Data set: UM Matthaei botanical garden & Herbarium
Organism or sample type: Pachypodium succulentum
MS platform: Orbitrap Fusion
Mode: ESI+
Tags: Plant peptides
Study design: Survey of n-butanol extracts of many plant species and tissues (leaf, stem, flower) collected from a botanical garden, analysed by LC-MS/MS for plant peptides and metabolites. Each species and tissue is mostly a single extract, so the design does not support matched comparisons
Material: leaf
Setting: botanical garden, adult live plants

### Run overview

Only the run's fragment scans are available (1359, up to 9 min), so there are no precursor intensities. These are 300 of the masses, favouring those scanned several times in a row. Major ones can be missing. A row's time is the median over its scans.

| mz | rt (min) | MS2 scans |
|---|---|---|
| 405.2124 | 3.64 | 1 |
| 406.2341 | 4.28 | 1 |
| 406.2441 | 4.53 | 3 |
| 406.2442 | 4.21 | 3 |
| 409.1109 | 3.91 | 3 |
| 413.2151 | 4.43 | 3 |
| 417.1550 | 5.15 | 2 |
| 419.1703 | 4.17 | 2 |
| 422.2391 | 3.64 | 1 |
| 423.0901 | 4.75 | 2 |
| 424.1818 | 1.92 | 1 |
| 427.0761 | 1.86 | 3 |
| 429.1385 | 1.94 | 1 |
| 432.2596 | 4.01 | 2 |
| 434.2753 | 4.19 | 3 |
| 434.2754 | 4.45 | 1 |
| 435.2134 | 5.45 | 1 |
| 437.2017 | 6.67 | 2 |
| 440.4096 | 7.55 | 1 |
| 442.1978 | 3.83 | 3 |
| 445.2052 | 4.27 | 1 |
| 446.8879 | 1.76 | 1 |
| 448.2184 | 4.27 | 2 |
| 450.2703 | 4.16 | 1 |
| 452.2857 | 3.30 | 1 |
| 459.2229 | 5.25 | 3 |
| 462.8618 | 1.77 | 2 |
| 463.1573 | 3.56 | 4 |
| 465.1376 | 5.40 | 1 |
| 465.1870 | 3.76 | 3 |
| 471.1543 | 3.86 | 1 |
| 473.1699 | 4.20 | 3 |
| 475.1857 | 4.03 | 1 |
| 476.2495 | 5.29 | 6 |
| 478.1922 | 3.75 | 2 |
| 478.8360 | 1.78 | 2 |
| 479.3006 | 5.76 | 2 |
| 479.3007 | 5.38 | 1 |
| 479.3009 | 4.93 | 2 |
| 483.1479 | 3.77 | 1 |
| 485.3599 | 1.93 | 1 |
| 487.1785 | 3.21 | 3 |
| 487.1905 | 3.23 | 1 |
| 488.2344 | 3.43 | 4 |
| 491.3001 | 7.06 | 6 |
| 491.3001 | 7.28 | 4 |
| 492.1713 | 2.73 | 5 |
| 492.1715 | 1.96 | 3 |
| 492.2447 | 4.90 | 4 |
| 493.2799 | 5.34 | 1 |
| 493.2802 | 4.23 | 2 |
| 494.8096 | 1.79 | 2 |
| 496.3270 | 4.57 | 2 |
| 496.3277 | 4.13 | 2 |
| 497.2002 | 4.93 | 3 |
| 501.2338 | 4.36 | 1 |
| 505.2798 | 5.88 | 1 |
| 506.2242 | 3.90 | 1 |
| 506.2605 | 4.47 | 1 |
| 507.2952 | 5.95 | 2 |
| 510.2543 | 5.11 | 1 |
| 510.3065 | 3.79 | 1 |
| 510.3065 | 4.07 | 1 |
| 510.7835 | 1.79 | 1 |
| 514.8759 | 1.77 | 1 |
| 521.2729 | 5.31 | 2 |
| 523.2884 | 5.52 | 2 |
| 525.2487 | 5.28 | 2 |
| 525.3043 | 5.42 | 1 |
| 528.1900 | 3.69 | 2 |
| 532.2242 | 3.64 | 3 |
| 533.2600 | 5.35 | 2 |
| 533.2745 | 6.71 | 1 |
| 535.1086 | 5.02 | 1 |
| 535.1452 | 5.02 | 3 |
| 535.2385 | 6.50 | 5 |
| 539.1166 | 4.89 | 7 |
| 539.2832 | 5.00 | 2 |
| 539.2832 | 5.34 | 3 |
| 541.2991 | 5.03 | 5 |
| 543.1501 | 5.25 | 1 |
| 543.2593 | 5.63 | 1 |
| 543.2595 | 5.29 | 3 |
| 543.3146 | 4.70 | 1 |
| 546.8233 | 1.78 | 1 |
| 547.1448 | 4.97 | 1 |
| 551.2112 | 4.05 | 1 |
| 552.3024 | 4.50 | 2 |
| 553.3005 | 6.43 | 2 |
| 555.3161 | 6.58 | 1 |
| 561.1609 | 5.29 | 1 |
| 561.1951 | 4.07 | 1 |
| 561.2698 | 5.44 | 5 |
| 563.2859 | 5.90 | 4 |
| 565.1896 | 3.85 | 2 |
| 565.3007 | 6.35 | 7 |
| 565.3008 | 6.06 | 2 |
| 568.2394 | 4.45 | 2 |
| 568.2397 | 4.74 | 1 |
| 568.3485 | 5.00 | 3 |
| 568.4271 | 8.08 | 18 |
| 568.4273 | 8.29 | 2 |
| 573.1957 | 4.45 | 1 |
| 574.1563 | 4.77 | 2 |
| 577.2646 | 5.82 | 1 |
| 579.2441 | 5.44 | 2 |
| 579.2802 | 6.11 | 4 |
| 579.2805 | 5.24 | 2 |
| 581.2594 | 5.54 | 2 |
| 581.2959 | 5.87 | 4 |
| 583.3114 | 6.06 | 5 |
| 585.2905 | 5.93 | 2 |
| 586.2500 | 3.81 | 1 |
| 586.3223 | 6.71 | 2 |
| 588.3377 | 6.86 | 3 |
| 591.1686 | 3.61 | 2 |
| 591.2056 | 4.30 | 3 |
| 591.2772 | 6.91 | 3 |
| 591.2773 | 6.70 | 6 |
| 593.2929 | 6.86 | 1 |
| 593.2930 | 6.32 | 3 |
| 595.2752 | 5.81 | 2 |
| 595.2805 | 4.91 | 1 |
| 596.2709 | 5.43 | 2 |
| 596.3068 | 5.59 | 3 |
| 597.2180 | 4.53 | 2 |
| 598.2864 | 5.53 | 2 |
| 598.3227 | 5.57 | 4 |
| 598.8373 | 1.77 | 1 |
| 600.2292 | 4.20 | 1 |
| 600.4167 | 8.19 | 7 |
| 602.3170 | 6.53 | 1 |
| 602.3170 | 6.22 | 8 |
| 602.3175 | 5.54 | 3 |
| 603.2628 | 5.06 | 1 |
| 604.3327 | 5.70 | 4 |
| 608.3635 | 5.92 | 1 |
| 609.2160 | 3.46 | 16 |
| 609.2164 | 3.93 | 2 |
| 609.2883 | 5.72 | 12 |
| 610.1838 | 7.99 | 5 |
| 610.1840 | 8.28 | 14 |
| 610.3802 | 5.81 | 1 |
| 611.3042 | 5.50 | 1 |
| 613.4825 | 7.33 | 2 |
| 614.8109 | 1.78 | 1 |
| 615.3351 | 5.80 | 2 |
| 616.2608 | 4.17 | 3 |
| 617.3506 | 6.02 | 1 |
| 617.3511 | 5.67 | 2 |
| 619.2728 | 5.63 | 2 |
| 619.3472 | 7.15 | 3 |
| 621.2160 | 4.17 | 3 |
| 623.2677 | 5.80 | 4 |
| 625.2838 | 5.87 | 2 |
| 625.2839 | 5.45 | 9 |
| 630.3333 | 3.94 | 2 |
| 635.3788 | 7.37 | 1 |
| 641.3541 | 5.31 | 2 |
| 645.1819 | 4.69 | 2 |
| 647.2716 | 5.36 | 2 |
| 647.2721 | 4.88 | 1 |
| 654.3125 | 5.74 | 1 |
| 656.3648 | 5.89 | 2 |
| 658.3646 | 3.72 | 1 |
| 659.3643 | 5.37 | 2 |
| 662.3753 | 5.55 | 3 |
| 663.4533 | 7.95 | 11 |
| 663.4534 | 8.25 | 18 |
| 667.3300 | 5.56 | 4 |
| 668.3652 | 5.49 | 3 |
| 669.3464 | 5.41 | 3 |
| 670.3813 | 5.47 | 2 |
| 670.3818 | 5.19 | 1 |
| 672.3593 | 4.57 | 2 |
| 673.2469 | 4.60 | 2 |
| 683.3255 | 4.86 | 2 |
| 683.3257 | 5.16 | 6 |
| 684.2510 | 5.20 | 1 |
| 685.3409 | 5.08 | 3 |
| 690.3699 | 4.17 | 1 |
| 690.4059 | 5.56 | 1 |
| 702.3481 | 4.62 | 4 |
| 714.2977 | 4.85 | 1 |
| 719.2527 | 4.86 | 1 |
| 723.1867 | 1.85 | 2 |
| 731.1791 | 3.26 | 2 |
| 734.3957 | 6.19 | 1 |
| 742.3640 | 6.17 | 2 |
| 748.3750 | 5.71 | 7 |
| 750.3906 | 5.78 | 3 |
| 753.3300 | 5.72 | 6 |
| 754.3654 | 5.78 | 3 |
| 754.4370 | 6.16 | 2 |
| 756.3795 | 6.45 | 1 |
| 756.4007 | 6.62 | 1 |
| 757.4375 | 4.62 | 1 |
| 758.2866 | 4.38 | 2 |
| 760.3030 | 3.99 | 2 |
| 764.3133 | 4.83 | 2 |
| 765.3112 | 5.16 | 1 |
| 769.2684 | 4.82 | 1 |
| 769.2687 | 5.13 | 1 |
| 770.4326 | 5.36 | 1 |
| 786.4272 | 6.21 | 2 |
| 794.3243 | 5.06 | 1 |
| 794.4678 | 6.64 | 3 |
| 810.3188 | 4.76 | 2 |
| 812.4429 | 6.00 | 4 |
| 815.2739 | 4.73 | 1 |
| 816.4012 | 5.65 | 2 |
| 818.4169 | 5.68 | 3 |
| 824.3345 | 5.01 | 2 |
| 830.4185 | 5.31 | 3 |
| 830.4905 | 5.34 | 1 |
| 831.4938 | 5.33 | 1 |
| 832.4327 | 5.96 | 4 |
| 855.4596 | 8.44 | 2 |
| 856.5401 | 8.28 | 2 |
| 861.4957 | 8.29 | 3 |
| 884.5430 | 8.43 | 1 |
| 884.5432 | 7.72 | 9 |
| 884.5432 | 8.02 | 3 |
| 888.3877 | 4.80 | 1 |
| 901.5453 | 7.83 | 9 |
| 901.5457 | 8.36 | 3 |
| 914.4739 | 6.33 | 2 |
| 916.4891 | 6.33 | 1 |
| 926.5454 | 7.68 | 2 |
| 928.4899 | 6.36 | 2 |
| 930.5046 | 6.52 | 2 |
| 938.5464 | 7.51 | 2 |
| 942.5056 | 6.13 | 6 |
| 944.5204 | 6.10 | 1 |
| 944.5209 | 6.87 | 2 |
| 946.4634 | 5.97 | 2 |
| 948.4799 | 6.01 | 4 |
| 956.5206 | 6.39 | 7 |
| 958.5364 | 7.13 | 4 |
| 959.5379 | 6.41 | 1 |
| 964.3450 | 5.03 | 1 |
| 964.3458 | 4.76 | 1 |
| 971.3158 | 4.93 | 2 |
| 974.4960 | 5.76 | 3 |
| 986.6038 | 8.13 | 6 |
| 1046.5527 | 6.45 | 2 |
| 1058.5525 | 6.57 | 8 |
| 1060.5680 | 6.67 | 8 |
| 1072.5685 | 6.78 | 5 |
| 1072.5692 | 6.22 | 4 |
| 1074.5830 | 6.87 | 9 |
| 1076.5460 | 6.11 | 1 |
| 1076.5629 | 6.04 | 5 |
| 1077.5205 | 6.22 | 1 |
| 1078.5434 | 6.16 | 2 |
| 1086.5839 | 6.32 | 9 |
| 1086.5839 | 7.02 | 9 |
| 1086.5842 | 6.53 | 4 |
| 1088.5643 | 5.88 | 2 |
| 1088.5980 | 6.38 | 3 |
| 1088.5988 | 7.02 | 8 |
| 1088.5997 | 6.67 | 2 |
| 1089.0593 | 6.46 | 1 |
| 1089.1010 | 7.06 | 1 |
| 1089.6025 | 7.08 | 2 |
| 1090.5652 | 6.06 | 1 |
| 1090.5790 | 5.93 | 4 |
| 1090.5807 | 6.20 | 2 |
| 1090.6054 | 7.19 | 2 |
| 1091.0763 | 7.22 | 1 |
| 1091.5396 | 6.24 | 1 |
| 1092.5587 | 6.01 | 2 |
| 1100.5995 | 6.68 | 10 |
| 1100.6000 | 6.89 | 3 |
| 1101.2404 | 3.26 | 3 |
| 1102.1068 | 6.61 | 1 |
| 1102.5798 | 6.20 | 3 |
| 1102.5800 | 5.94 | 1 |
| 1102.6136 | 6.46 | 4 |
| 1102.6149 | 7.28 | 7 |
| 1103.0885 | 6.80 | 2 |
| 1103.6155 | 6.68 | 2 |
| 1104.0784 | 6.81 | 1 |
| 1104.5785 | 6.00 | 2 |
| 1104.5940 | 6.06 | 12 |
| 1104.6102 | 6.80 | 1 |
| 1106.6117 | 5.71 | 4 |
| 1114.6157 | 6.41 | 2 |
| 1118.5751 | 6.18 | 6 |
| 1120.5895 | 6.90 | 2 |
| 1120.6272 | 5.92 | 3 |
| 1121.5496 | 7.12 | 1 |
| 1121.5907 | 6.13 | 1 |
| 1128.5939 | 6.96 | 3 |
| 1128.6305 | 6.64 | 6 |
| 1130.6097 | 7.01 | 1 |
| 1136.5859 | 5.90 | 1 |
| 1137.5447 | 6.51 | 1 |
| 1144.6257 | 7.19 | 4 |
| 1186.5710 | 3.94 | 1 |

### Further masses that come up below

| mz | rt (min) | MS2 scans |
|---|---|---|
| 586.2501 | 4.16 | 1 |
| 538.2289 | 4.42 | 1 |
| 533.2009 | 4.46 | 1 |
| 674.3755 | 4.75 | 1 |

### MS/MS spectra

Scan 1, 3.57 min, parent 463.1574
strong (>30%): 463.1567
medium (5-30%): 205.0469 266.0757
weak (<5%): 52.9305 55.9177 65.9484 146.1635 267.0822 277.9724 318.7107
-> Tentatively COc1cc(C(O)C(CO)Oc2c(OC)cc(C(O)C(O)CO)cc2OC)ccc1O (C21H28O10, [M+Na]+). A better scan would help confirm this. Confidence 0.58.
Structure candidates for C21H28O10 [M+Na]+, most likely first:
  COc1cc(C(O)C(CO)Oc2c(OC)cc(C(O)C(O)CO)cc2OC)ccc1O, p=0.58
  none of these, p=0.42
Peak assignments:
  463.1567 C21H28NaO10+ precursor
  266.0757 C11H15NaO6+•
  205.0469 C9H10NaO4+

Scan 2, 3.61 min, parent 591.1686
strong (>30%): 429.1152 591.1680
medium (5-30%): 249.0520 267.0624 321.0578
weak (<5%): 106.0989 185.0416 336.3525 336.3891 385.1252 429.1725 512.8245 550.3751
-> Tentatively O=C(OCc1ccccc1)c1c(OC2OC(CO)C(O)C(O)C2O)cccc1OC1OC(CO)C(O)C(O)C1O or a related isomer (C26H32O14, [M+Na]+). Confidence 0.51. Class: Organooxygen compounds.
Structure candidates for C26H32O14 [M+Na]+, most likely first:
  O=C(OCc1ccccc1)c1c(OC2OC(CO)C(O)C(O)C2O)cccc1OC1OC(CO)C(O)C(O)C1O, p=0.12
  O=C(OCc1ccccc1)c1cccc(OC2OC(CO)C(O)C(O)C2O)c1OC1OC(CO)C(O)C(O)C1O, p=0.11
  none of these, p=0.77
Peak assignments:
  591.1680 C26H32NaO14+ precursor
  429.1152 C20H22NaO9+ (loss of C6H10O5)
  321.0578 C13H14NaO8+
  267.0624 C14H12NaO4+
  249.0520 C14H10NaO3+
  185.0416 C6H10NaO5+

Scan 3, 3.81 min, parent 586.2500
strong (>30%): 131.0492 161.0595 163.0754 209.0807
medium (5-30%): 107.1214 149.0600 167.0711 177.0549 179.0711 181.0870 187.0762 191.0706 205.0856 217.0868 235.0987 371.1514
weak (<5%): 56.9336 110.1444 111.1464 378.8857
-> Tentatively COc1cc(C=CCO)ccc1OC(CO)C(OC1OC(CO)C(O)C(O)C1O)c1cc(OC)c(O)c(OC)c1 or a related isomer (C27H36O13, [M+NH4]+). Confidence 0.52.
Structure candidates for C27H36O13 [M+NH4]+, most likely first:
  COc1cc(C=CCO)ccc1OC(CO)C(OC1OC(CO)C(O)C(O)C1O)c1cc(OC)c(O)c(OC)c1, p=0.15
  COc1cc(C=CCO)ccc1OC(CO)C(O)c1cc(OC)c(OC2OC(CO)C(O)C(O)C2O)c(OC)c1, p=0.07
  Guaiacylglycerol beta-sinapyl ether 7-O-glucoside, COc1cc(C(OC2OC(CO)C(O)C(O)C2O)C(CO)Oc2c(OC)cc(C=CCO)cc2OC)ccc1O, p=0.04
  Citrusin B, COc1cc(C(O)C(CO)Oc2c(OC)cc(C=CCO)cc2OC)ccc1OC1OC(CO)C(O)C(O)C1O, p=0.03
  none of these, p=0.71
Peak assignments:
  217.0868 C13H13O3+
  209.0807 C11H13O4+
  205.0856 C12H13O3+
  191.0706 C11H11O3+
  187.0762 C12H11O2+
  181.0870 C10H13O3+
  179.0711 C10H11O3+
  177.0549 C10H9O3+
  167.0711 C9H11O3+
  163.0754 C10H11O2+
  161.0595 C10H9O2+
  149.0600 C9H9O2+
  131.0492 C9H7O+

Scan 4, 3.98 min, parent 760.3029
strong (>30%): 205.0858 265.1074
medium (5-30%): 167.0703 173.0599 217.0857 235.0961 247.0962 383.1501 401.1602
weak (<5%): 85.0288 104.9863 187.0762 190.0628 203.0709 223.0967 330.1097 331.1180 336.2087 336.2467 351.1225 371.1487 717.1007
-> Neutral formula C34H46O18 ([M+NH4]+); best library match Eleutheroside E, SMILES COc1cc(C2OCC3C(c4cc(OC)c(OC5OC(CO)C(O)C(O)C5O)c(OC)c4)OCC23)cc(OC)c1OC1OC(CO)C(O)C(O)C1O. Regioisomers cannot be ruled out by MS2. Compound class: Lignans, neolignans and related compounds / Lignan glycosides.
Peak assignments:
  401.1602 C22H25O7+
  383.1501 C22H23O6+
  371.1487 C21H23O6+
  351.1225 C21H19O5+
  331.1180 C18H19O6+
  265.1074 C14H17O5+
  247.0962 C14H15O4+
  235.0961 C13H15O4+
  217.0857 C13H13O3+
  205.0858 C12H13O3+
  203.0709 C12H11O3+
  173.0599 C11H9O2+
  167.0703 C9H11O3+

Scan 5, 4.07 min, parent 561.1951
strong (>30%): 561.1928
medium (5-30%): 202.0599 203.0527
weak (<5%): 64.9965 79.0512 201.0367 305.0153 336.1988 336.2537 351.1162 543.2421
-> Tentatively COc1cc(C(OC2OC(CO)C(O)C(O)C2O)C(CO)Oc2ccc(C=CCO)cc2OC)ccc1O or a related isomer (C26H34O12, [M+Na]+). Confidence 0.52.
Structure candidates for C26H34O12 [M+Na]+, most likely first:
  COc1cc(C(OC2OC(CO)C(O)C(O)C2O)C(CO)Oc2ccc(C=CCO)cc2OC)ccc1O, p=0.13
  none of these, p=0.87
Peak assignments:
  561.1928 C26H34NaO12+ precursor
  305.0153 C10H9O11+
  203.0527 C6H12NaO6+
  202.0599 C10H11NaO3+•
  201.0367 C6H10NaO6+

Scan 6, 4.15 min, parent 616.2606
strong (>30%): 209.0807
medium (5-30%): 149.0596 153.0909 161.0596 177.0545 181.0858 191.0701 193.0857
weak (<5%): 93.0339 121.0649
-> Tentatively COc1cc(C=CCO)cc(OC)c1OC(CO)C(O)c1cc(OC)c(OC2OC(CO)C(O)C(O)C2O)c(OC)c1 or a related isomer (C28H38O14, [M+NH4]+). Confidence 0.52. Class: Lignan glycosides.
Structure candidates for C28H38O14 [M+NH4]+, most likely first:
  COc1cc(C=CCO)cc(OC)c1OC(CO)C(O)c1cc(OC)c(OC2OC(CO)C(O)C(O)C2O)c(OC)c1, p=0.11
  COc1cc(C(O)C(COC2OC(CO)C(O)C(O)C2O)Oc2c(OC)cc(C=CCO)cc2OC)cc(OC)c1O, p=0.09
  COc1cc(C(O)C(CO)Oc2c(OC)cc(C=CCOC3OC(CO)C(O)C(O)C3O)cc2OC)cc(OC)c1O, p=0.04
  COc1cc(C(O)C(COC2C(O)OC(CO)C(O)C2O)Oc2c(OC)cc(C=CCO)cc2OC)cc(OC)c1O, p=0.03
  none of these, p=0.73
Peak assignments:
  209.0807 C11H13O4+
  193.0857 C11H13O3+
  191.0701 C11H11O3+
  181.0858 C10H13O3+
  177.0545 C10H9O3+
  161.0596 C10H9O2+
  153.0909 C9H13O2+
  149.0596 C9H9O2+

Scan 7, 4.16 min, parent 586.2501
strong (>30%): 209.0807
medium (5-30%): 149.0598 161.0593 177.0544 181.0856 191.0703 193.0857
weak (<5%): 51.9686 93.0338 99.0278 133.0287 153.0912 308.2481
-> Tentatively Citrusin B, COc1cc(C(O)C(CO)Oc2c(OC)cc(C=CCO)cc2OC)ccc1OC1OC(CO)C(O)C(O)C1O or a related isomer (C27H36O13, [M+NH4]+). Confidence 0.52.
Structure candidates for C27H36O13 [M+NH4]+, most likely first:
  Citrusin B, COc1cc(C(O)C(CO)Oc2c(OC)cc(C=CCO)cc2OC)ccc1OC1OC(CO)C(O)C(O)C1O, p=0.30
  Guaiacylglycerol beta-sinapyl ether 7-O-glucoside, COc1cc(C(OC2OC(CO)C(O)C(O)C2O)C(CO)Oc2c(OC)cc(C=CCO)cc2OC)ccc1O, p=0.11
  COc1cc(C(O)C(CO)Oc2c(OC)cc(C=CCOC3OC(CO)C(O)C(O)C3O)cc2OC)ccc1O, p=0.03
  none of these, p=0.56
Peak assignments:
  209.0807 C11H13O4+
  193.0857 C11H13O3+
  191.0703 C11H11O3+
  181.0856 C10H13O3+
  177.0544 C10H9O3+
  161.0593 C10H9O2+
  149.0598 C9H9O2+

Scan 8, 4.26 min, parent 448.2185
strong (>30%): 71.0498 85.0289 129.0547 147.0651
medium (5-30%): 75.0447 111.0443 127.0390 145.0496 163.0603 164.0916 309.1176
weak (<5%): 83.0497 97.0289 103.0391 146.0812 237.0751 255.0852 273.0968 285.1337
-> Tentatively CC1OC(OC2C(O)C(CO)OC(OCCc3ccccc3)C2O)C(O)C(O)C1O or a related isomer (C20H30O10, [M+NH4]+). Confidence 0.52. Class: Organooxygen compounds.
Peak assignments:
  309.1176 C12H21O9+ (loss of C8H13NO)
  273.0968 C12H17O7+ (loss of C8H17NO3)
  164.0916 C6H14NO4+
  163.0603 C6H11O5+
  147.0651 C6H11O4+
  145.0496 C6H9O4+
  129.0547 C6H9O3+
  127.0390 C6H7O3+
  111.0443 C6H7O2+
  85.0289 C4H5O2+
  75.0447 C3H7O2+
  71.0498 C4H7O+

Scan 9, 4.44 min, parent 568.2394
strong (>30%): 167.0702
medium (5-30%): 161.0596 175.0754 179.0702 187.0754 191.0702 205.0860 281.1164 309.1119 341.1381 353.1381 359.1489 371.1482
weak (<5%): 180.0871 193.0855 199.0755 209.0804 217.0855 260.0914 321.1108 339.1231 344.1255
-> Tentatively Scorzonoside, COc1cc(C2Oc3c(OC)cc(C=CCO)cc3C2CO)cc(OC)c1OC1OC(CO)C(O)C(O)C1O or a related isomer (C27H34O12, [M+NH4]+). Confidence 0.52. Class: 2-arylbenzofuran flavonoids.
Structure candidates for C27H34O12 [M+NH4]+, most likely first:
  Scorzonoside, COc1cc(C2Oc3c(OC)cc(C=CCO)cc3C2CO)cc(OC)c1OC1OC(CO)C(O)C(O)C1O, p=0.13
  COc1cc(C2Oc3c(OC)cc(C=CCO)cc3C2COC2OC(CO)C(O)C(O)C2O)cc(OC)c1O, p=0.04
  none of these, p=0.83
Peak assignments:
  371.1482 C21H23O6+ (loss of C6H15NO6)
  359.1489 C20H23O6+
  341.1381 C20H21O5+
  309.1119 C19H17O4+
  281.1164 C18H17O3+
  205.0860 C12H13O3+
  199.0755 C13H11O2+
  191.0702 C11H11O3+
  187.0754 C12H11O2+
  179.0702 C10H11O3+
  175.0754 C11H11O2+
  167.0702 C9H11O3+
  161.0596 C10H9O2+

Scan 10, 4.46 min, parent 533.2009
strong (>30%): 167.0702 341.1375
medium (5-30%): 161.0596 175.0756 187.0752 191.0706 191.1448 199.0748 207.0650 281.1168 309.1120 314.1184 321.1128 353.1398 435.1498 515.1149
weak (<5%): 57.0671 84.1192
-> Elutes with scan 9, and the two masses fit one molecule, C27H34O12, as [M+NH4]+ there and [M+H-H2O]+ here. Going by this scan only: Tentatively COc1cc(C2Oc3c(OC)cc(C=CCO)cc3C2COC2OC(CO)C(O)C(O)C2O)cc(OC)c1O or a related isomer (C27H34O12, [M+H-H2O]+). Confidence 0.51. Class: 2-arylbenzofuran flavonoids.
Peak assignments:
  353.1398 C21H21O5+ (loss of C6H12O6)
  341.1375 C20H21O5+ (loss of C7H12O6)
  321.1128 C20H17O4+
  309.1120 C19H17O4+
  281.1168 C18H17O3+
  207.0650 C11H11O4+
  199.0748 C13H11O2+
  191.0706 C11H11O3+
  187.0752 C12H11O2+
  175.0756 C11H11O2+
  167.0702 C9H11O3+
  161.0596 C10H9O2+

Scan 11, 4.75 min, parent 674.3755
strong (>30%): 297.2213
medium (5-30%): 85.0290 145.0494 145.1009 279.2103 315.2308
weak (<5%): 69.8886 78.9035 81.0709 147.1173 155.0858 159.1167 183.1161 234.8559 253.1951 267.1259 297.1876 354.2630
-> Tentatively Carumbelloside I, CC(=O)C1CCC2(O)C3CC=C4CC(OC5OC(COC6OC(CO)C(O)C(O)C6O)C(O)C(O)C5O)CCC4(C)C3CCC12C or a related isomer (C33H52O13, [M+NH4]+). Confidence 0.51. Class: Steroids and steroid derivatives.
Structure candidates for C33H52O13 [M+NH4]+, most likely first:
  Carumbelloside I, CC(=O)C1CCC2(O)C3CC=C4CC(OC5OC(COC6OC(CO)C(O)C(O)C6O)C(O)C(O)C5O)CCC4(C)C3CCC12C, p=0.18
  CC(=O)C1CCC2(O)C3CC=C4CC(OC5OC(CO)C(OC6OC(CO)C(O)C(O)C6O)C(O)C5O)CCC4(C)C3CCC12C, p=0.16
  none of these, p=0.66
Peak assignments:
  315.2308 C21H31O2+
  297.2213 C21H29O+
  279.2103 C21H27+
  253.1951 C19H25+
  145.1009 C11H13+
  145.0494 C6H9O4+
  85.0290 C4H5O2+

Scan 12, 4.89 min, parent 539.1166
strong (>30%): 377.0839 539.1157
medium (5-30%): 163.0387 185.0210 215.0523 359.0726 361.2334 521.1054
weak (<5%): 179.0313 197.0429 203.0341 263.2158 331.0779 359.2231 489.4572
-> [M+Na]+ of Isochlorogenic acid A (C25H24O12); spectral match. c1(C=CC(=O)OC2CC(O)(C(=O)O)CC(OC(=O)C=Cc3ccc(O)c(O)c3)C2O)ccc(O)c(O)c1.
Peak assignments:
  539.1157 C25H24NaO12+ precursor
  521.1054 C25H22NaO11+ (loss of H2O)
  377.0839 C16H18NaO9+ (loss of C9H6O3)
  359.0726 C16H16NaO8+ (loss of C9H8O4)
  331.0779 C15H16NaO7+
  215.0523 C7H12NaO6+
  203.0341 C11H7O4+
  197.0429 C7H10NaO5+
  185.0210 C9H6NaO3+
  179.0313 C7H8NaO4+
  163.0387 C9H7O3+ caffeoyl acylium

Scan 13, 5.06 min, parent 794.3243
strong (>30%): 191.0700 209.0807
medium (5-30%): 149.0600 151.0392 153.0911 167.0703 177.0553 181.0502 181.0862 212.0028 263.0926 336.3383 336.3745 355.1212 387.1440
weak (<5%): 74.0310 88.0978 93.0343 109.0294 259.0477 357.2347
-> Tentatively COc1cc(C(O)C(CO)Oc2c(OC)cc(C3OC(c4cc(OC)c(O)c(OC)c4)C4COCC34)cc2OC)ccc1OC1OC(CO)C(O)C(O)C1O or a related isomer (C38H48O17, [M+NH4]+). Confidence 0.52. Class: Lignan glycosides.
Peak assignments:
  387.1440 C21H23O7+
  263.0926 C14H15O5+
  209.0807 C11H13O4+
  191.0700 C11H11O3+
  181.0862 C10H13O3+
  181.0502 C9H9O4+
  177.0553 C10H9O3+
  167.0703 C9H11O3+
  153.0911 C9H13O2+
  151.0392 C8H7O3+
  149.0600 C9H9O2+
  109.0294 C6H5O2+
  93.0343 C6H5O+

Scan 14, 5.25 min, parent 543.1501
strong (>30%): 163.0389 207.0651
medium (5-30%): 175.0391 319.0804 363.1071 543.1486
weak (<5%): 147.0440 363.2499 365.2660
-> Tentatively 5-O-caffeoyl-4-O-sinapoylquinic acid, COc1cc(C=CC(=O)OC2C(O)CC(O)(C(=O)O)CC2OC(=O)C=Cc2ccc(O)c(O)c2)cc(OC)c1O (C27H28O13, [M+H-H2O]+). Confidence 0.65. Class: Organooxygen compounds.
Structure candidates for C27H28O13 [M+H-H2O]+, most likely first:
  5-O-caffeoyl-4-O-sinapoylquinic acid, COc1cc(C=CC(=O)OC2C(O)CC(O)(C(=O)O)CC2OC(=O)C=Cc2ccc(O)c(O)c2)cc(OC)c1O, p=0.65
  COc1cc(C=CC(=O)OC2(C(=O)O)CC(O)C(O)C(OC(=O)C=Cc3ccc(O)c(O)c3)C2)cc(OC)c1O, p=0.05
  COc1cc(C=CC(=O)OC2CC(O)(C(=O)O)CC(O)C2OC(=O)C=Cc2ccc(O)c(O)c2)cc(OC)c1O (in silico), p=0.04
  COc1cc(C=CC(=O)OC2CC(O)(C(=O)O)CC(OC(=O)C=Cc3ccc(O)c(O)c3)C2O)cc(OC)c1O (in silico), p=0.03
  none of these, p=0.23
Peak assignments:
  543.1486 C27H27O12+ precursor
  363.1071 C18H19O8+ (loss of C9H8O4)
  319.0804 C16H15O7+
  207.0651 C11H11O4+
  175.0391 C10H7O3+
  163.0389 C9H7O3+

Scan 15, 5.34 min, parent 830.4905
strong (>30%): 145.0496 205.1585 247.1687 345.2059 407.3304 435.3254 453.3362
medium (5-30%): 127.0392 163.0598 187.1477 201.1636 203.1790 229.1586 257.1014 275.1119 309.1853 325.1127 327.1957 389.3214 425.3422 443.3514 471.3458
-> Tentatively 3-Glu-28-Glu-Bayogenin (NMR), CC1(C)CCC2(C(=O)OC3OC(CO)C(O)C(O)C3O)CCC3(C)C(=CCC4C5(C)CC(O)C(OC6OC(CO)C(O)C(O)C6O)C(C)(CO)C5CCC43C)C2C1 or a related isomer (C42H68O15, [M+NH4]+). Confidence 0.58.
Peak assignments:
  471.3458 C30H47O4+
  453.3362 C30H45O3+
  443.3514 C29H47O3+
  435.3254 C30H43O2+
  425.3422 C29H45O2+
  407.3304 C29H43O+
  389.3214 C29H41+
  345.2059 C21H29O4+
  327.1957 C21H27O3+
  325.1127 C12H21O10+
  309.1853 C21H25O2+
  275.1119 C12H19O7+
  257.1014 C12H17O6+
  247.1687 C16H23O2+
  229.1586 C16H21O+
  205.1585 C14H21O+
  203.1790 C15H23+
  201.1636 C15H21+
  187.1477 C14H19+
  163.0598 C6H11O5+
  145.0496 C6H9O4+
  127.0392 C6H7O3+

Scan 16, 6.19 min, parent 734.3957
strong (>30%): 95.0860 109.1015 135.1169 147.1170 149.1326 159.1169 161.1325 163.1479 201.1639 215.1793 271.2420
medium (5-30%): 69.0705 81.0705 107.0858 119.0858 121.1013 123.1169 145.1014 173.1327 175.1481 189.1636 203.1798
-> Tentatively Lyciumoside IX, C=CC(C)(CCC=C(C)CCC=C(C)CCC=C(C)COC1OC(CO)C(O)C(O)C1O)OC1OC(COC(=O)CC(=O)O)C(O)C(O)C1O or a related isomer (C35H56O15, [M+NH4]+). Confidence 0.51.
Structure candidates for C35H56O15 [M+NH4]+, most likely first:
  Lyciumoside IX, C=CC(C)(CCC=C(C)CCC=C(C)CCC=C(C)COC1OC(CO)C(O)C(O)C1O)OC1OC(COC(=O)CC(=O)O)C(O)C(O)C1O, p=0.11
  none of these, p=0.89
Peak assignments:
  271.2420 C20H31+
  215.1793 C16H23+
  203.1798 C15H23+
  201.1639 C15H21+
  189.1636 C14H21+
  175.1481 C13H19+
  173.1327 C13H17+
  163.1479 C12H19+
  161.1325 C12H17+
  159.1169 C12H15+
  149.1326 C11H17+
  147.1170 C11H15+
  145.1014 C11H13+
  135.1169 C10H15+
  123.1169 C9H15+
  121.1013 C9H13+
  119.0858 C9H11+
  109.1015 C8H13+
  107.0858 C8H11+
  95.0860 C7H11+
  81.0705 C6H9+
  69.0705 C5H9+

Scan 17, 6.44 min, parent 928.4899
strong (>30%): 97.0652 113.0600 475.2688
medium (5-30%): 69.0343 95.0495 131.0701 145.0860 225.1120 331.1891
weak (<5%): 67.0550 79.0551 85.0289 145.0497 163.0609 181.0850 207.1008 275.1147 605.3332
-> Tentatively COC1CC(OC2CC3=CCC4C(=O)C(c5ccoc5C)CCC4C3(C)CC2O)OC(C)C1OC1CC(O)C(OC2CC(OC)C(OC3OC(CO)C(O)C(O)C3O)C(C)O2)C(C)O1 or a related isomer (C46H70O18, [M+NH4]+). Confidence 0.51.
Structure candidates for C46H70O18 [M+NH4]+, most likely first:
  COC1CC(OC2CC3=CCC4C(=O)C(c5ccoc5C)CCC4C3(C)CC2O)OC(C)C1OC1CC(O)C(OC2CC(OC)C(OC3OC(CO)C(O)C(O)C3O)C(C)O2)C(C)O1, p=0.18
  none of these, p=0.82
Peak assignments:
  475.2688 C27H39O7+
  331.1891 C20H27O4+
  225.1120 C12H17O4+
  145.0860 C7H13O3+
  131.0701 C6H11O3+
  113.0600 C6H9O2+
  97.0652 C6H9O+
  95.0495 C6H7O+
  85.0289 C4H5O2+
  69.0343 C4H5O+
  67.0550 C5H7+

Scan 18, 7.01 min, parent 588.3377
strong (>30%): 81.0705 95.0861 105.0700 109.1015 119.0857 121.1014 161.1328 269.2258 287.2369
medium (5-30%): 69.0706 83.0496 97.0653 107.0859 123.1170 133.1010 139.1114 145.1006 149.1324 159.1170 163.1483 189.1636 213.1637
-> [M+NH4]+ of C29H46O11; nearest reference C=C1C(OC2OC(CO)C(O)C(O)C2O)CC2C(C)(C)C(O)CCC2(C)C1CCC(C)=CCOC(=O)CC(=O)O, or a close isomer.
Peak assignments:
  287.2369 C20H31O+
  269.2258 C20H29+
  213.1637 C16H21+
  189.1636 C14H21+
  163.1483 C12H19+
  161.1328 C12H17+
  159.1170 C12H15+
  149.1324 C11H17+
  145.1006 C11H13+
  133.1010 C10H13+
  123.1170 C9H15+
  121.1014 C9H13+
  119.0857 C9H11+
  109.1015 C8H13+
  107.0859 C8H11+
  105.0700 C8H9+
  95.0861 C7H11+
  81.0705 C6H9+
  69.0706 C5H9+

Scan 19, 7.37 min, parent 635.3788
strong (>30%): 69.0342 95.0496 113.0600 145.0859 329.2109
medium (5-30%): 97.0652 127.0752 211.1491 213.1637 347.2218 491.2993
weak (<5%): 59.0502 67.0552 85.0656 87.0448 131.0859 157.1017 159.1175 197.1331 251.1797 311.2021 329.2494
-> Tentatively COC1CC(OC2C(C)OC(OC3CCC4(C)C(=CCC5C4CCC46C(=O)OC(C)C4CCC56O)C3)CC2OC)OC(C)C1O or a related isomer (C35H54O10, [M+H]+). Confidence 0.51. Class: Steroids and steroid derivatives.
Structure candidates for C35H54O10 [M+H]+, most likely first:
  COC1CC(OC2C(C)OC(OC3CCC4(C)C(=CCC5C4CCC46C(=O)OC(C)C4CCC56O)C3)CC2OC)OC(C)C1O, p=0.48
  none of these, p=0.52
Peak assignments:
  491.2993 C28H43O7+ (loss of C7H12O3)
  347.2218 C21H31O4+
  329.2109 C21H29O3+
  311.2021 C21H27O2+
  213.1637 C16H21+
  211.1491 C16H19+
  159.1175 C12H15+
  145.0859 C7H13O3+
  127.0752 C7H11O2+
  113.0600 C6H9O2+
  97.0652 C6H9O+
  95.0496 C6H7O+
  69.0342 C4H5O+
  67.0552 C5H7+

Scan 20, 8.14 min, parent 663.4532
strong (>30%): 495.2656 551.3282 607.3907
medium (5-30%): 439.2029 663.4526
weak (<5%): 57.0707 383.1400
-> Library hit: Tris(2,4-di-tert-butylphenyl)phosphate; C42H63O4P; [M+H]+; CC(C)(C)c1ccc(OP(=O)(Oc2ccc(C(C)(C)C)cc2C(C)(C)C)Oc2ccc(C(C)(C)C)cc2C(C)(C)C)c(C(C)(C)C)c1. Class: Organic acids and derivatives / Organic phosphoric acids and derivatives.
Peak assignments:
  663.4526 C42H64O4P+ precursor
  607.3907 C38H56O4P+ (loss of C4H8)
  551.3282 C34H48O4P+ (loss of C8H16)
  495.2656 C30H40O4P+ (loss of C12H24)
  439.2029 C26H32O4P+
  383.1400 C22H24O4P+

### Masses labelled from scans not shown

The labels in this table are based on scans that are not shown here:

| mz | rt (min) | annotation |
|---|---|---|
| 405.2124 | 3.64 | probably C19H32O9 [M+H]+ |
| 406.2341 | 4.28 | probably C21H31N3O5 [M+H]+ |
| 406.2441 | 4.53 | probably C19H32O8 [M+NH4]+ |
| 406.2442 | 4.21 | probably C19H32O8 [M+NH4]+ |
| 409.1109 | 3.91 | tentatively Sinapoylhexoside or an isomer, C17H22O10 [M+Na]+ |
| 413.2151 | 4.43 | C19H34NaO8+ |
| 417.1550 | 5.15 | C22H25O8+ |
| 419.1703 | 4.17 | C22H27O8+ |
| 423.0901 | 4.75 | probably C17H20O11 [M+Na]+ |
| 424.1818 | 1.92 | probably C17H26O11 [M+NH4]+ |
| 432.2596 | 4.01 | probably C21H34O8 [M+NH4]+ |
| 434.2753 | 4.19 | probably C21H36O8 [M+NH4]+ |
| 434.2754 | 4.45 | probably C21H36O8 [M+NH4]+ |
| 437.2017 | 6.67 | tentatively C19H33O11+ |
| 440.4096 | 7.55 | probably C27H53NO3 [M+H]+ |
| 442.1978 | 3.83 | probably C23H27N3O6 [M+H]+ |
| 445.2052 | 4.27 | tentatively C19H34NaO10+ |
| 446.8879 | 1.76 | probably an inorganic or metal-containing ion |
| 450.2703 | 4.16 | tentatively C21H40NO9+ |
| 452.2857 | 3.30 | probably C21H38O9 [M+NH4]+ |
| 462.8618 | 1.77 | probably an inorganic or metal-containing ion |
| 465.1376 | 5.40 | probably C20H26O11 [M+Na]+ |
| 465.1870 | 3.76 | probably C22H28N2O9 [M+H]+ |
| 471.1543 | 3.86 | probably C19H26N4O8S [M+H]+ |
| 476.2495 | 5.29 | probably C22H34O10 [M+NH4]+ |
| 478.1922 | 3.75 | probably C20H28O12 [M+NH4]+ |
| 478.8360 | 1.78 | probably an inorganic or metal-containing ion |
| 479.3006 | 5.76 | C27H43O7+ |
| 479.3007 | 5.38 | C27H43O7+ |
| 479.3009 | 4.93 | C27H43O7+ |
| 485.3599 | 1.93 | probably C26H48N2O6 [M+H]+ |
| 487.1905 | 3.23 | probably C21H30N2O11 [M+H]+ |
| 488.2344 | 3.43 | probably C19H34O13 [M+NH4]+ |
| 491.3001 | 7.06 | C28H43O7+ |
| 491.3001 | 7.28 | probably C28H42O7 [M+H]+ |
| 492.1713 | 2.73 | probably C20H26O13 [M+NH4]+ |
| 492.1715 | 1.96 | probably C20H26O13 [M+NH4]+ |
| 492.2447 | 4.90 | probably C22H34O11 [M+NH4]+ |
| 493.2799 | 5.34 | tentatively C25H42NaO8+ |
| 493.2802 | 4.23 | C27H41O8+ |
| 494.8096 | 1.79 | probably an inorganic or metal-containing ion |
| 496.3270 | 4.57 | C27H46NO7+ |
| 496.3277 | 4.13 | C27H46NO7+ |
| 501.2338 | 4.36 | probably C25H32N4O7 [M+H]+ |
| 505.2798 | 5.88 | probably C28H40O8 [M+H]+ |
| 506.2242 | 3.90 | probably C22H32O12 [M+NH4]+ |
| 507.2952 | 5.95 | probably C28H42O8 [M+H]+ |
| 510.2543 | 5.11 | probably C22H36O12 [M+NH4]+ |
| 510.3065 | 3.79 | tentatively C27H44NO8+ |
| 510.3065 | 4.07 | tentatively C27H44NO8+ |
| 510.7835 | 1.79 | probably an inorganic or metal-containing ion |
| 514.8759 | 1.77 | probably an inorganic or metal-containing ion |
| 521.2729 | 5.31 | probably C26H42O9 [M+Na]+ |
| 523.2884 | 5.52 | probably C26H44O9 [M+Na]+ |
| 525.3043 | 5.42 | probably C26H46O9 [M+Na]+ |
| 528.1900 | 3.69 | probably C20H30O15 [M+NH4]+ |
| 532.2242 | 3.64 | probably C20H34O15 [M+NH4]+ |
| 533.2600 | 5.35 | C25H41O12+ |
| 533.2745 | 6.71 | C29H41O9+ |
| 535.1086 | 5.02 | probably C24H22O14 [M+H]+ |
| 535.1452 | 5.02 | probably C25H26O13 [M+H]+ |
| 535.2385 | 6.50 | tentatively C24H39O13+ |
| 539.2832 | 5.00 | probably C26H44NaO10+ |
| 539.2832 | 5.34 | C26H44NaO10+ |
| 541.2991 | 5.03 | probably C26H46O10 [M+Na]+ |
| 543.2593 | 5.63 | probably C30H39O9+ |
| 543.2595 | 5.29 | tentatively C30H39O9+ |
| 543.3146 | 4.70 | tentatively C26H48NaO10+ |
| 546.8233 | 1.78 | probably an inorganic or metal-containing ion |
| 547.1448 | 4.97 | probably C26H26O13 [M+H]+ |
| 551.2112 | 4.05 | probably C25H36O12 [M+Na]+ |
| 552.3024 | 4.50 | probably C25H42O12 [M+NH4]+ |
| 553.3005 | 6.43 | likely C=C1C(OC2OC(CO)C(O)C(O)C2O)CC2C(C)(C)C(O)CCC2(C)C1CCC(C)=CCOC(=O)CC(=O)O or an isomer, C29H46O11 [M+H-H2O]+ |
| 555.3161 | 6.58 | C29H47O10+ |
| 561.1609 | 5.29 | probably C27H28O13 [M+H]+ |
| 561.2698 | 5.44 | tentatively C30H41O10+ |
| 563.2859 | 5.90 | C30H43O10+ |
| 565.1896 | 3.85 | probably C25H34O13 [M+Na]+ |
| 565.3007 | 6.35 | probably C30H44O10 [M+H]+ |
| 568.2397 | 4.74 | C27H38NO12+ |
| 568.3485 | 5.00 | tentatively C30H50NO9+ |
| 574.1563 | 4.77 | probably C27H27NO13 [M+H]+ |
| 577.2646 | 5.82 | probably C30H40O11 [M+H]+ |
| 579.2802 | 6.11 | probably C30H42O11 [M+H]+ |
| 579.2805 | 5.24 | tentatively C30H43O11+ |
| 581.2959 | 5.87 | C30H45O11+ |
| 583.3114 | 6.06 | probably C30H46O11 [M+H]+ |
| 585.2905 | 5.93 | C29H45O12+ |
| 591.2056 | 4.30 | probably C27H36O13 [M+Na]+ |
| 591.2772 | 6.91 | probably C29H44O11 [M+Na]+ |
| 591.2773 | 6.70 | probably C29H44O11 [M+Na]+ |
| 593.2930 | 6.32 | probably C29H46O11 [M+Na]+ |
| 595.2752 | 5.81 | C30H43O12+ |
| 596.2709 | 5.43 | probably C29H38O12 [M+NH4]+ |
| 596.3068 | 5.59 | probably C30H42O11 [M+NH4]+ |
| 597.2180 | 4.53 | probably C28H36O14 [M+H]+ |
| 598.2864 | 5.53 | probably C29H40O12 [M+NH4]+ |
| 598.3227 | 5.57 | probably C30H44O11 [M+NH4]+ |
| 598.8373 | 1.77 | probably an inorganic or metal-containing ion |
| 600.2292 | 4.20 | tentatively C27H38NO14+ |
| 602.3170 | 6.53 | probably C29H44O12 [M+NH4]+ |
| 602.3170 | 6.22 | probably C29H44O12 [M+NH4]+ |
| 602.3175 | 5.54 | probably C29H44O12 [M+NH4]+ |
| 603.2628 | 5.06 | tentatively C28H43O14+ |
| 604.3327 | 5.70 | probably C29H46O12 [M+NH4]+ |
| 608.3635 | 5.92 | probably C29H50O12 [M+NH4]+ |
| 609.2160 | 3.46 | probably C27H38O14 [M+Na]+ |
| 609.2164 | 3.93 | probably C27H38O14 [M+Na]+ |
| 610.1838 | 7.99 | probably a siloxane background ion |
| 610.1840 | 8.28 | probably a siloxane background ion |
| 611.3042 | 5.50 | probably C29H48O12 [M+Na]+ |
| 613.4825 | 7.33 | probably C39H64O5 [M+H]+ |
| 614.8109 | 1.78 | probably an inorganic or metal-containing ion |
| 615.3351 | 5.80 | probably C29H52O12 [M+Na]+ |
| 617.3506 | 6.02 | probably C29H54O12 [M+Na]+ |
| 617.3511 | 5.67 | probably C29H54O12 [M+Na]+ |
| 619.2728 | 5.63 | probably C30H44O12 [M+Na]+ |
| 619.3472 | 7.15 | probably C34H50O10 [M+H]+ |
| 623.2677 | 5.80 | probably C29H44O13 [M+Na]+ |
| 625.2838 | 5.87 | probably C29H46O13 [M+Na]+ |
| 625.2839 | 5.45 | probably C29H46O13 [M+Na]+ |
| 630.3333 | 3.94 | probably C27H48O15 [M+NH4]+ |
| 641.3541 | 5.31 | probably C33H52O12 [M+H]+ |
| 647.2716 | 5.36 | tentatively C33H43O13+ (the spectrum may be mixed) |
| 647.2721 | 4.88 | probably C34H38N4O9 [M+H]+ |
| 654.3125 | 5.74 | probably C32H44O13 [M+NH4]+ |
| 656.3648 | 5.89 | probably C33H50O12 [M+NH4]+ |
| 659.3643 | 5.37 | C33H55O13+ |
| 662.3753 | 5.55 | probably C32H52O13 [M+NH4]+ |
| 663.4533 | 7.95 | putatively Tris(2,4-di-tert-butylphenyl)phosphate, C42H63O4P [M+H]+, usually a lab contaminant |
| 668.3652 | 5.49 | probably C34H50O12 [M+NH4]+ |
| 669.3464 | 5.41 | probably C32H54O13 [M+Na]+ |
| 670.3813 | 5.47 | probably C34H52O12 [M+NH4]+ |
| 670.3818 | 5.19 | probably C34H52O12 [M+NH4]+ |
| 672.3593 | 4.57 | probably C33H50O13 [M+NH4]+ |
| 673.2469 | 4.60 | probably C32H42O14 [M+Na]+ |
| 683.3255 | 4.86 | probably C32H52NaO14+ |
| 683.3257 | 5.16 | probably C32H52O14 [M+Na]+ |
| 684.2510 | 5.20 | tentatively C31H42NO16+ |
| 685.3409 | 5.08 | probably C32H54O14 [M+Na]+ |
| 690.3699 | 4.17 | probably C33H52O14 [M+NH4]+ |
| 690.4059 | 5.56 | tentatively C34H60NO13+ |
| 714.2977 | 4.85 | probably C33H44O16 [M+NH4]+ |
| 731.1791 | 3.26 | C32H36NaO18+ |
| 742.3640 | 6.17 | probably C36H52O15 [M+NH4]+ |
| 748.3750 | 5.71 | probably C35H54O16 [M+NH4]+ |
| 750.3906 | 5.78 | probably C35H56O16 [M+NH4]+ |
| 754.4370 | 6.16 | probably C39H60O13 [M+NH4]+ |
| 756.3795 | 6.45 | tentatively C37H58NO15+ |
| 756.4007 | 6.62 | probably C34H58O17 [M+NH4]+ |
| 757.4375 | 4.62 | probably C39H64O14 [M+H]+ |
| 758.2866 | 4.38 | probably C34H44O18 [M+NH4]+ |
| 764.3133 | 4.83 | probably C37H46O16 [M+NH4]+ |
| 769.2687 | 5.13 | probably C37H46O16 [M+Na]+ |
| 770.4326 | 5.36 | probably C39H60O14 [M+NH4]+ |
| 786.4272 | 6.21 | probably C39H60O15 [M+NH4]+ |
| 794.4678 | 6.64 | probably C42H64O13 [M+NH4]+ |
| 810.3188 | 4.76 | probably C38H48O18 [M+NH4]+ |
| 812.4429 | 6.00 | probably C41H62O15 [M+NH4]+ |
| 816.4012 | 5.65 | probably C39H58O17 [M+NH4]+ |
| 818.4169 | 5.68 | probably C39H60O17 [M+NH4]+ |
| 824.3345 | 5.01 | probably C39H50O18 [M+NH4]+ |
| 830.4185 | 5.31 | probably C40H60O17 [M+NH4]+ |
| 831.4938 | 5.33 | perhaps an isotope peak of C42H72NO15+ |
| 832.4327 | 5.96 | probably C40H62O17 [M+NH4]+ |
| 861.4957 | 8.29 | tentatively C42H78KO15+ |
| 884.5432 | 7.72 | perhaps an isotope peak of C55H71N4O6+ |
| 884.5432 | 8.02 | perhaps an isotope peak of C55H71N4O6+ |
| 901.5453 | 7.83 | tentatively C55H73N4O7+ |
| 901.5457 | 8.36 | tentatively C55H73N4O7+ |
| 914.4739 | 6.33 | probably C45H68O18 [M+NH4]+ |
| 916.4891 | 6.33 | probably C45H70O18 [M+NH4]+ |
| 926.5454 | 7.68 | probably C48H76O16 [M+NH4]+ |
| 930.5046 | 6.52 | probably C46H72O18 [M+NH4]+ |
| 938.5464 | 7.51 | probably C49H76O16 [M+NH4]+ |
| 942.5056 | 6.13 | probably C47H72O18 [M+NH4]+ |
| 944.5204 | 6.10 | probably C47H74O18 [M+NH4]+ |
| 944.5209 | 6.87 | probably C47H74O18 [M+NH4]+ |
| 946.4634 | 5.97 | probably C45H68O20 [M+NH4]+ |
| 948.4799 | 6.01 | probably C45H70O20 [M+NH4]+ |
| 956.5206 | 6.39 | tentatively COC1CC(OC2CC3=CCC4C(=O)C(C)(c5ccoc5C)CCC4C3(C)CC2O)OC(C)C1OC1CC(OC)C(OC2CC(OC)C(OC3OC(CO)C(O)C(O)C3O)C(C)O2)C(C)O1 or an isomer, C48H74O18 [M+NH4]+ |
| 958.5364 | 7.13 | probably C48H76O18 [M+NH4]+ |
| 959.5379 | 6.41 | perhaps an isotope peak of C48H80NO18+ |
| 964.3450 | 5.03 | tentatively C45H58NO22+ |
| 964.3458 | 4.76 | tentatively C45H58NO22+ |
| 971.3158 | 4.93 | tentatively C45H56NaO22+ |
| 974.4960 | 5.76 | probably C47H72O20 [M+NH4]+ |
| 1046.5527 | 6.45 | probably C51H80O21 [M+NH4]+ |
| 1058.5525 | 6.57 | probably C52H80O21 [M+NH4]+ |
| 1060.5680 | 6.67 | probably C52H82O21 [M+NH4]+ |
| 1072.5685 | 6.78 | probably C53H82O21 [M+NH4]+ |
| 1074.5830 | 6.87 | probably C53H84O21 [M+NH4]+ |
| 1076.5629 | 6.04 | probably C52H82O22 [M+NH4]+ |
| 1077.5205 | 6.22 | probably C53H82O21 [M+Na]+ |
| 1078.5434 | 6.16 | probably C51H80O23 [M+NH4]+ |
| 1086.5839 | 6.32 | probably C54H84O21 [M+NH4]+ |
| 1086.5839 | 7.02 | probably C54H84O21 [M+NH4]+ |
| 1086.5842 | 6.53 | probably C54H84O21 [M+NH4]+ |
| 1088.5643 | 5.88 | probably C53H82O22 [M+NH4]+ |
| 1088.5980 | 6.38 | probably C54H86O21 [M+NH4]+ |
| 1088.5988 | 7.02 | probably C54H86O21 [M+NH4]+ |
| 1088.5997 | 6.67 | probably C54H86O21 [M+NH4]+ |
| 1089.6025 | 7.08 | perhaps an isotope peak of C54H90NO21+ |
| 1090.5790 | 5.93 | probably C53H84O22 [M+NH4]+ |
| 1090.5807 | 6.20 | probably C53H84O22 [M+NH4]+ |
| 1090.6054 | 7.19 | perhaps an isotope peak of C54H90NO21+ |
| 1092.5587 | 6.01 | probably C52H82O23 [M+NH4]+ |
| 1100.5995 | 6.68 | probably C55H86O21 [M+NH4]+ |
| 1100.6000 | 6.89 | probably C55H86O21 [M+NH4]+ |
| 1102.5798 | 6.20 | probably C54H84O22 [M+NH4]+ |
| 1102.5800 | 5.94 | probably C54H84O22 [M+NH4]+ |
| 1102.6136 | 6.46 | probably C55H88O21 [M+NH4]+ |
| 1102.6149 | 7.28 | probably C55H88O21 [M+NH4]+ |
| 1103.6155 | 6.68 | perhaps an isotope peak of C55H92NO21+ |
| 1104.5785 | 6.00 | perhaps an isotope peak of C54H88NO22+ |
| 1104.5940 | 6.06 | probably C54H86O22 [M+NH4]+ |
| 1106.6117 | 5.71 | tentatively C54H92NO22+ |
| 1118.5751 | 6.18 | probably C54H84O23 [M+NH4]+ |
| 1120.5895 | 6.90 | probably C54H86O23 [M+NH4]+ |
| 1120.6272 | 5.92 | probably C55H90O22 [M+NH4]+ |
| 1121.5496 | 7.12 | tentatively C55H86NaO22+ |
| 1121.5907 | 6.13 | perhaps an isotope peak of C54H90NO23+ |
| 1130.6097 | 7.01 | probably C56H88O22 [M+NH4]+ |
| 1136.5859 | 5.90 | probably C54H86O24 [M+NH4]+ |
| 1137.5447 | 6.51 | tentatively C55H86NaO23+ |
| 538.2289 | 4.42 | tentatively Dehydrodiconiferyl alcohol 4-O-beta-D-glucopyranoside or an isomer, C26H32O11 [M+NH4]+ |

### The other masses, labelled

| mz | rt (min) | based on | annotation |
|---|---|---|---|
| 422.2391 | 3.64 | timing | probably [M+NH4]+ of the molecule that gives 405.2124 (C19H32O9) |
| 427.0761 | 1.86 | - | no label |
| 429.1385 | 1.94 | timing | probably [M+Na]+ of the molecule that gives 424.1818 (C17H26O11) |
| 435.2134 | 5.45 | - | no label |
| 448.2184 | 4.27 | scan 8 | tentatively CC1OC(OC2C(O)C(CO)OC(OCCc3ccccc3)C2O)C(O)C(O)C1O or an isomer, C20H30O10 [M+NH4]+ |
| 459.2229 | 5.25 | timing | probably [M+H]+ of the molecule that gives 476.2495 (C22H34O10) |
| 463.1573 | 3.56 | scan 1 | tentatively COc1cc(C(O)C(CO)Oc2c(OC)cc(C(O)C(O)CO)cc2OC)ccc1O, C21H28O10 [M+Na]+ |
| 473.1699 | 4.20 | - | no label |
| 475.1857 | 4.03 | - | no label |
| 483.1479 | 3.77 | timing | probably [M+Na]+ of the molecule that gives 478.1922 (C20H28O12) |
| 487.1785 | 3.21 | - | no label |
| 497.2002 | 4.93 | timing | probably [M+Na]+ of the molecule that gives 492.2447 (C22H34O11) |
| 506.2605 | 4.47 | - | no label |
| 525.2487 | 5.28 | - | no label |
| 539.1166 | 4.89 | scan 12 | putatively Isochlorogenic acid A, C25H24O12 [M+Na]+ |
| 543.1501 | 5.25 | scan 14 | tentatively 5-O-caffeoyl-4-O-sinapoylquinic acid, C27H28O13 [M+H-H2O]+ |
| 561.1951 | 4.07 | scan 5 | tentatively COc1cc(C(OC2OC(CO)C(O)C(O)C2O)C(CO)Oc2ccc(C=CCO)cc2OC)ccc1O or an isomer, C26H34O12 [M+Na]+ |
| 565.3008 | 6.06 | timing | probably [M+H-H2O]+ of the molecule that gives 583.3114 (C30H46O11) |
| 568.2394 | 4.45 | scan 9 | tentatively Scorzonoside or an isomer, C27H34O12 [M+NH4]+ |
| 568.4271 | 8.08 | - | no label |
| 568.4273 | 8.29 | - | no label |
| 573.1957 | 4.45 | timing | probably [M+Na]+ of the molecule that gives 568.2394 (tentatively Scorzonoside or an isomer) |
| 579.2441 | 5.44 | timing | probably [M+H]+ of the molecule that gives 596.2709 (C29H38O12) |
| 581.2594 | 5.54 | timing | probably [M+H]+ of the molecule that gives 598.2864 (C29H40O12) |
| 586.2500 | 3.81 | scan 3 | tentatively COc1cc(C=CCO)ccc1OC(CO)C(OC1OC(CO)C(O)C(O)C1O)c1cc(OC)c(O)c(OC)c1 or an isomer, C27H36O13 [M+NH4]+ |
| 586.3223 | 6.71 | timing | probably [M+NH4]+ of the molecule that gives 591.2773 (C29H44O11) |
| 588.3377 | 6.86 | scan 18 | tentatively C=C1C(OC2OC(CO)C(O)C(O)C2O)CC2C(C)(C)C(O)CCC2(C)C1CCC(C)=CCOC(=O)CC(=O)O or an isomer, C29H46O11 [M+NH4]+ |
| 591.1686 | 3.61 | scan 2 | tentatively O=C(OCc1ccccc1)c1c(OC2OC(CO)C(O)C(O)C2O)cccc1OC1OC(CO)C(O)C(O)C1O or an isomer, C26H32O14 [M+Na]+ |
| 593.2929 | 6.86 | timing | probably [M+Na]+ of the molecule that gives 588.3377 (C29H46O11) |
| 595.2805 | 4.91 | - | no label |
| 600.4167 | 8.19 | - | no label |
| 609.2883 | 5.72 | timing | probably [M+Na]+ of the molecule that gives 604.3327 (C29H46O12) |
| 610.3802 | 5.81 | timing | probably [M+NH4]+ of the molecule that gives 615.3351 (C29H52O12) |
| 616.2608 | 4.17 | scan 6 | tentatively COc1cc(C=CCO)cc(OC)c1OC(CO)C(O)c1cc(OC)c(OC2OC(CO)C(O)C(O)C2O)c(OC)c1 or an isomer, C28H38O14 [M+NH4]+ |
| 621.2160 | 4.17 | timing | probably [M+Na]+ of the molecule that gives 616.2608 (C28H38O14) |
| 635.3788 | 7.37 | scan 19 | tentatively COC1CC(OC2C(C)OC(OC3CCC4(C)C(=CCC5C4CCC46C(=O)OC(C)C4CCC56O)C3)CC2OC)OC(C)C1O or an isomer, C35H54O10 [M+H]+ |
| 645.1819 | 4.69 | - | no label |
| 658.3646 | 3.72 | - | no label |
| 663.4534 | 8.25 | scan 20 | putatively Tris(2,4-di-tert-butylphenyl)phosphate, C42H63O4P [M+H]+, usually a lab contaminant |
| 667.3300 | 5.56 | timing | probably [M+Na]+ of the molecule that gives 662.3753 (C32H52O13) |
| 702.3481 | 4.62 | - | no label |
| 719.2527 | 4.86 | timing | probably [M+Na]+ of the molecule that gives 714.2977 (C33H44O16) |
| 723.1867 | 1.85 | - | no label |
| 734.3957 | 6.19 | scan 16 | tentatively Lyciumoside IX or an isomer, C35H56O15 [M+NH4]+ |
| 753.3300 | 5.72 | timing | probably [M+Na]+ of the molecule that gives 748.3750 (C35H54O16) |
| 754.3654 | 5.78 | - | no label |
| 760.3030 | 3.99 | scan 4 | putatively Eleutheroside E or an isomer, C34H46O18 [M+NH4]+ |
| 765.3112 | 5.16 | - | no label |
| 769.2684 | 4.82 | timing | probably [M+Na]+ of the molecule that gives 764.3133 (C37H46O16) |
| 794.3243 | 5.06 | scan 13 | tentatively COc1cc(C(O)C(CO)Oc2c(OC)cc(C3OC(c4cc(OC)c(O)c(OC)c4)C4COCC34)cc2OC)ccc1OC1OC(CO)C(O)C(O)C1O or an isomer, C38H48O17 [M+NH4]+ |
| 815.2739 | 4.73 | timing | probably [M+Na]+ of the molecule that gives 810.3188 (C38H48O18) |
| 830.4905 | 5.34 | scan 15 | tentatively 3-Glu-28-Glu-Bayogenin (NMR) or an isomer, C42H68O15 [M+NH4]+ |
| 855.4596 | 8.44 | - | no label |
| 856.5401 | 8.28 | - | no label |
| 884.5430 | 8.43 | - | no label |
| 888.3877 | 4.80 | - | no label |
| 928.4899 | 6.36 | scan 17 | tentatively COC1CC(OC2CC3=CCC4C(=O)C(c5ccoc5C)CCC4C3(C)CC2O)OC(C)C1OC1CC(O)C(OC2CC(OC)C(OC3OC(CO)C(O)C(O)C3O)C(C)O2)C(C)O1 or an isomer, C46H70O18 [M+NH4]+ |
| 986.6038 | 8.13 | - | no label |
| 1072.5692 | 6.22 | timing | probably [M+NH4]+ of the molecule that gives 1077.5205 (C53H82O21) |
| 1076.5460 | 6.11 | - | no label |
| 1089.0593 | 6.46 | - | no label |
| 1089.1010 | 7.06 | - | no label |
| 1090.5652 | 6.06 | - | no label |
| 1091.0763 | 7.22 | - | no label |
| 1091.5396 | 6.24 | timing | probably [M+Na]+ of the molecule that gives 1086.5839 (C54H84O21) |
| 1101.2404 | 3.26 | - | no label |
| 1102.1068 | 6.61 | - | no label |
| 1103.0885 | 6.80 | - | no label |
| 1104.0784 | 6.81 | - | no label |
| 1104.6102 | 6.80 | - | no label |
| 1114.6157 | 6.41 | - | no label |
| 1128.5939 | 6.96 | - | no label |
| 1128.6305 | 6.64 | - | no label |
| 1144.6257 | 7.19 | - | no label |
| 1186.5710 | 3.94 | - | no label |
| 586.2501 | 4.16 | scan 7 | tentatively Citrusin B or an isomer, C27H36O13 [M+NH4]+ |
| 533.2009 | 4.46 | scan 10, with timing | tentatively COc1cc(C2Oc3c(OC)cc(C=CCO)cc3C2COC2OC(CO)C(O)C(O)C2O)cc(OC)c1O or an isomer, C27H34O12 [M+H-H2O]+, though it may just be [M+H-H2O]+ of the molecule that gives 568.2394 (tentatively Scorzonoside or an isomer) |
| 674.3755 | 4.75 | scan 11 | tentatively Carumbelloside I or an isomer, C33H52O13 [M+NH4]+ |

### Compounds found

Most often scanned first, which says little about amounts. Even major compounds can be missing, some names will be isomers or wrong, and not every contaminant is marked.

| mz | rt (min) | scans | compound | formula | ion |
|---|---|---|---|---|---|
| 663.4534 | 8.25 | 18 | putatively Tris(2,4-di-tert-butylphenyl)phosphate, usually a lab contaminant | C42H63O4P | [M+H]+ |
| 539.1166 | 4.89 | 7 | putatively Isochlorogenic acid A | C25H24O12 | [M+Na]+ |
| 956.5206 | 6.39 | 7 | tentatively COC1CC(OC2CC3=CCC4C(=O)C(C)(c5ccoc5C)CCC4C3(C)CC2O)OC(C)C1OC1CC(OC)C(OC2CC(OC)C(OC3OC(CO)C(O)C(O)C3O)C(C)O2)C(C)O1 or an isomer | C48H74O18 | [M+NH4]+ |
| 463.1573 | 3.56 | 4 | tentatively COc1cc(C(O)C(CO)Oc2c(OC)cc(C(O)C(O)CO)cc2OC)ccc1O | C21H28O10 | [M+Na]+ |
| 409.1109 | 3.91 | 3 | tentatively Sinapoylhexoside or an isomer | C17H22O10 | [M+Na]+ |
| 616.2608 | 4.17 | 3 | tentatively COc1cc(C=CCO)cc(OC)c1OC(CO)C(O)c1cc(OC)c(OC2OC(CO)C(O)C(O)C2O)c(OC)c1 or an isomer | C28H38O14 | [M+NH4]+ |
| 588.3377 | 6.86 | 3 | tentatively C=C1C(OC2OC(CO)C(O)C(O)C2O)CC2C(C)(C)C(O)CCC2(C)C1CCC(C)=CCOC(=O)CC(=O)O or an isomer | C29H46O11 | [M+NH4]+ |
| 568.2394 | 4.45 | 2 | tentatively Scorzonoside or an isomer | C27H34O12 | [M+NH4]+ |
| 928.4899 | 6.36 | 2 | tentatively COC1CC(OC2CC3=CCC4C(=O)C(c5ccoc5C)CCC4C3(C)CC2O)OC(C)C1OC1CC(O)C(OC2CC(OC)C(OC3OC(CO)C(O)C(O)C3O)C(C)O2)C(C)O1 or an isomer | C46H70O18 | [M+NH4]+ |
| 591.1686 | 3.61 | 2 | tentatively O=C(OCc1ccccc1)c1c(OC2OC(CO)C(O)C(O)C2O)cccc1OC1OC(CO)C(O)C(O)C1O or an isomer | C26H32O14 | [M+Na]+ |
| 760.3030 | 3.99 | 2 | putatively Eleutheroside E or an isomer | C34H46O18 | [M+NH4]+ |
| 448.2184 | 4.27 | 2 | tentatively CC1OC(OC2C(O)C(CO)OC(OCCc3ccccc3)C2O)C(O)C(O)C1O or an isomer | C20H30O10 | [M+NH4]+ |
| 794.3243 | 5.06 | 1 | tentatively COc1cc(C(O)C(CO)Oc2c(OC)cc(C3OC(c4cc(OC)c(O)c(OC)c4)C4COCC34)cc2OC)ccc1OC1OC(CO)C(O)C(O)C1O or an isomer | C38H48O17 | [M+NH4]+ |
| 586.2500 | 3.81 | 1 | tentatively COc1cc(C=CCO)ccc1OC(CO)C(OC1OC(CO)C(O)C(O)C1O)c1cc(OC)c(O)c(OC)c1 or an isomer | C27H36O13 | [M+NH4]+ |
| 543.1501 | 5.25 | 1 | tentatively 5-O-caffeoyl-4-O-sinapoylquinic acid | C27H28O13 | [M+H-H2O]+ |
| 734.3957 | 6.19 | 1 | tentatively Lyciumoside IX or an isomer | C35H56O15 | [M+NH4]+ |
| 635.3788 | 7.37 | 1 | tentatively COC1CC(OC2C(C)OC(OC3CCC4(C)C(=CCC5C4CCC46C(=O)OC(C)C4CCC56O)C3)CC2OC)OC(C)C1O or an isomer | C35H54O10 | [M+H]+ |
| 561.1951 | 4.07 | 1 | tentatively COc1cc(C(OC2OC(CO)C(O)C(O)C2O)C(CO)Oc2ccc(C=CCO)cc2OC)ccc1O or an isomer | C26H34O12 | [M+Na]+ |
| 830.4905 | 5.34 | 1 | tentatively 3-Glu-28-Glu-Bayogenin (NMR) or an isomer | C42H68O15 | [M+NH4]+ |
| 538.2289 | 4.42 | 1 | tentatively Dehydrodiconiferyl alcohol 4-O-beta-D-glucopyranoside or an isomer | C26H32O11 | [M+NH4]+ |
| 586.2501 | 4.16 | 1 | tentatively Citrusin B or an isomer | C27H36O13 | [M+NH4]+ |
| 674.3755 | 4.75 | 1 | tentatively Carumbelloside I or an isomer | C33H52O13 | [M+NH4]+ |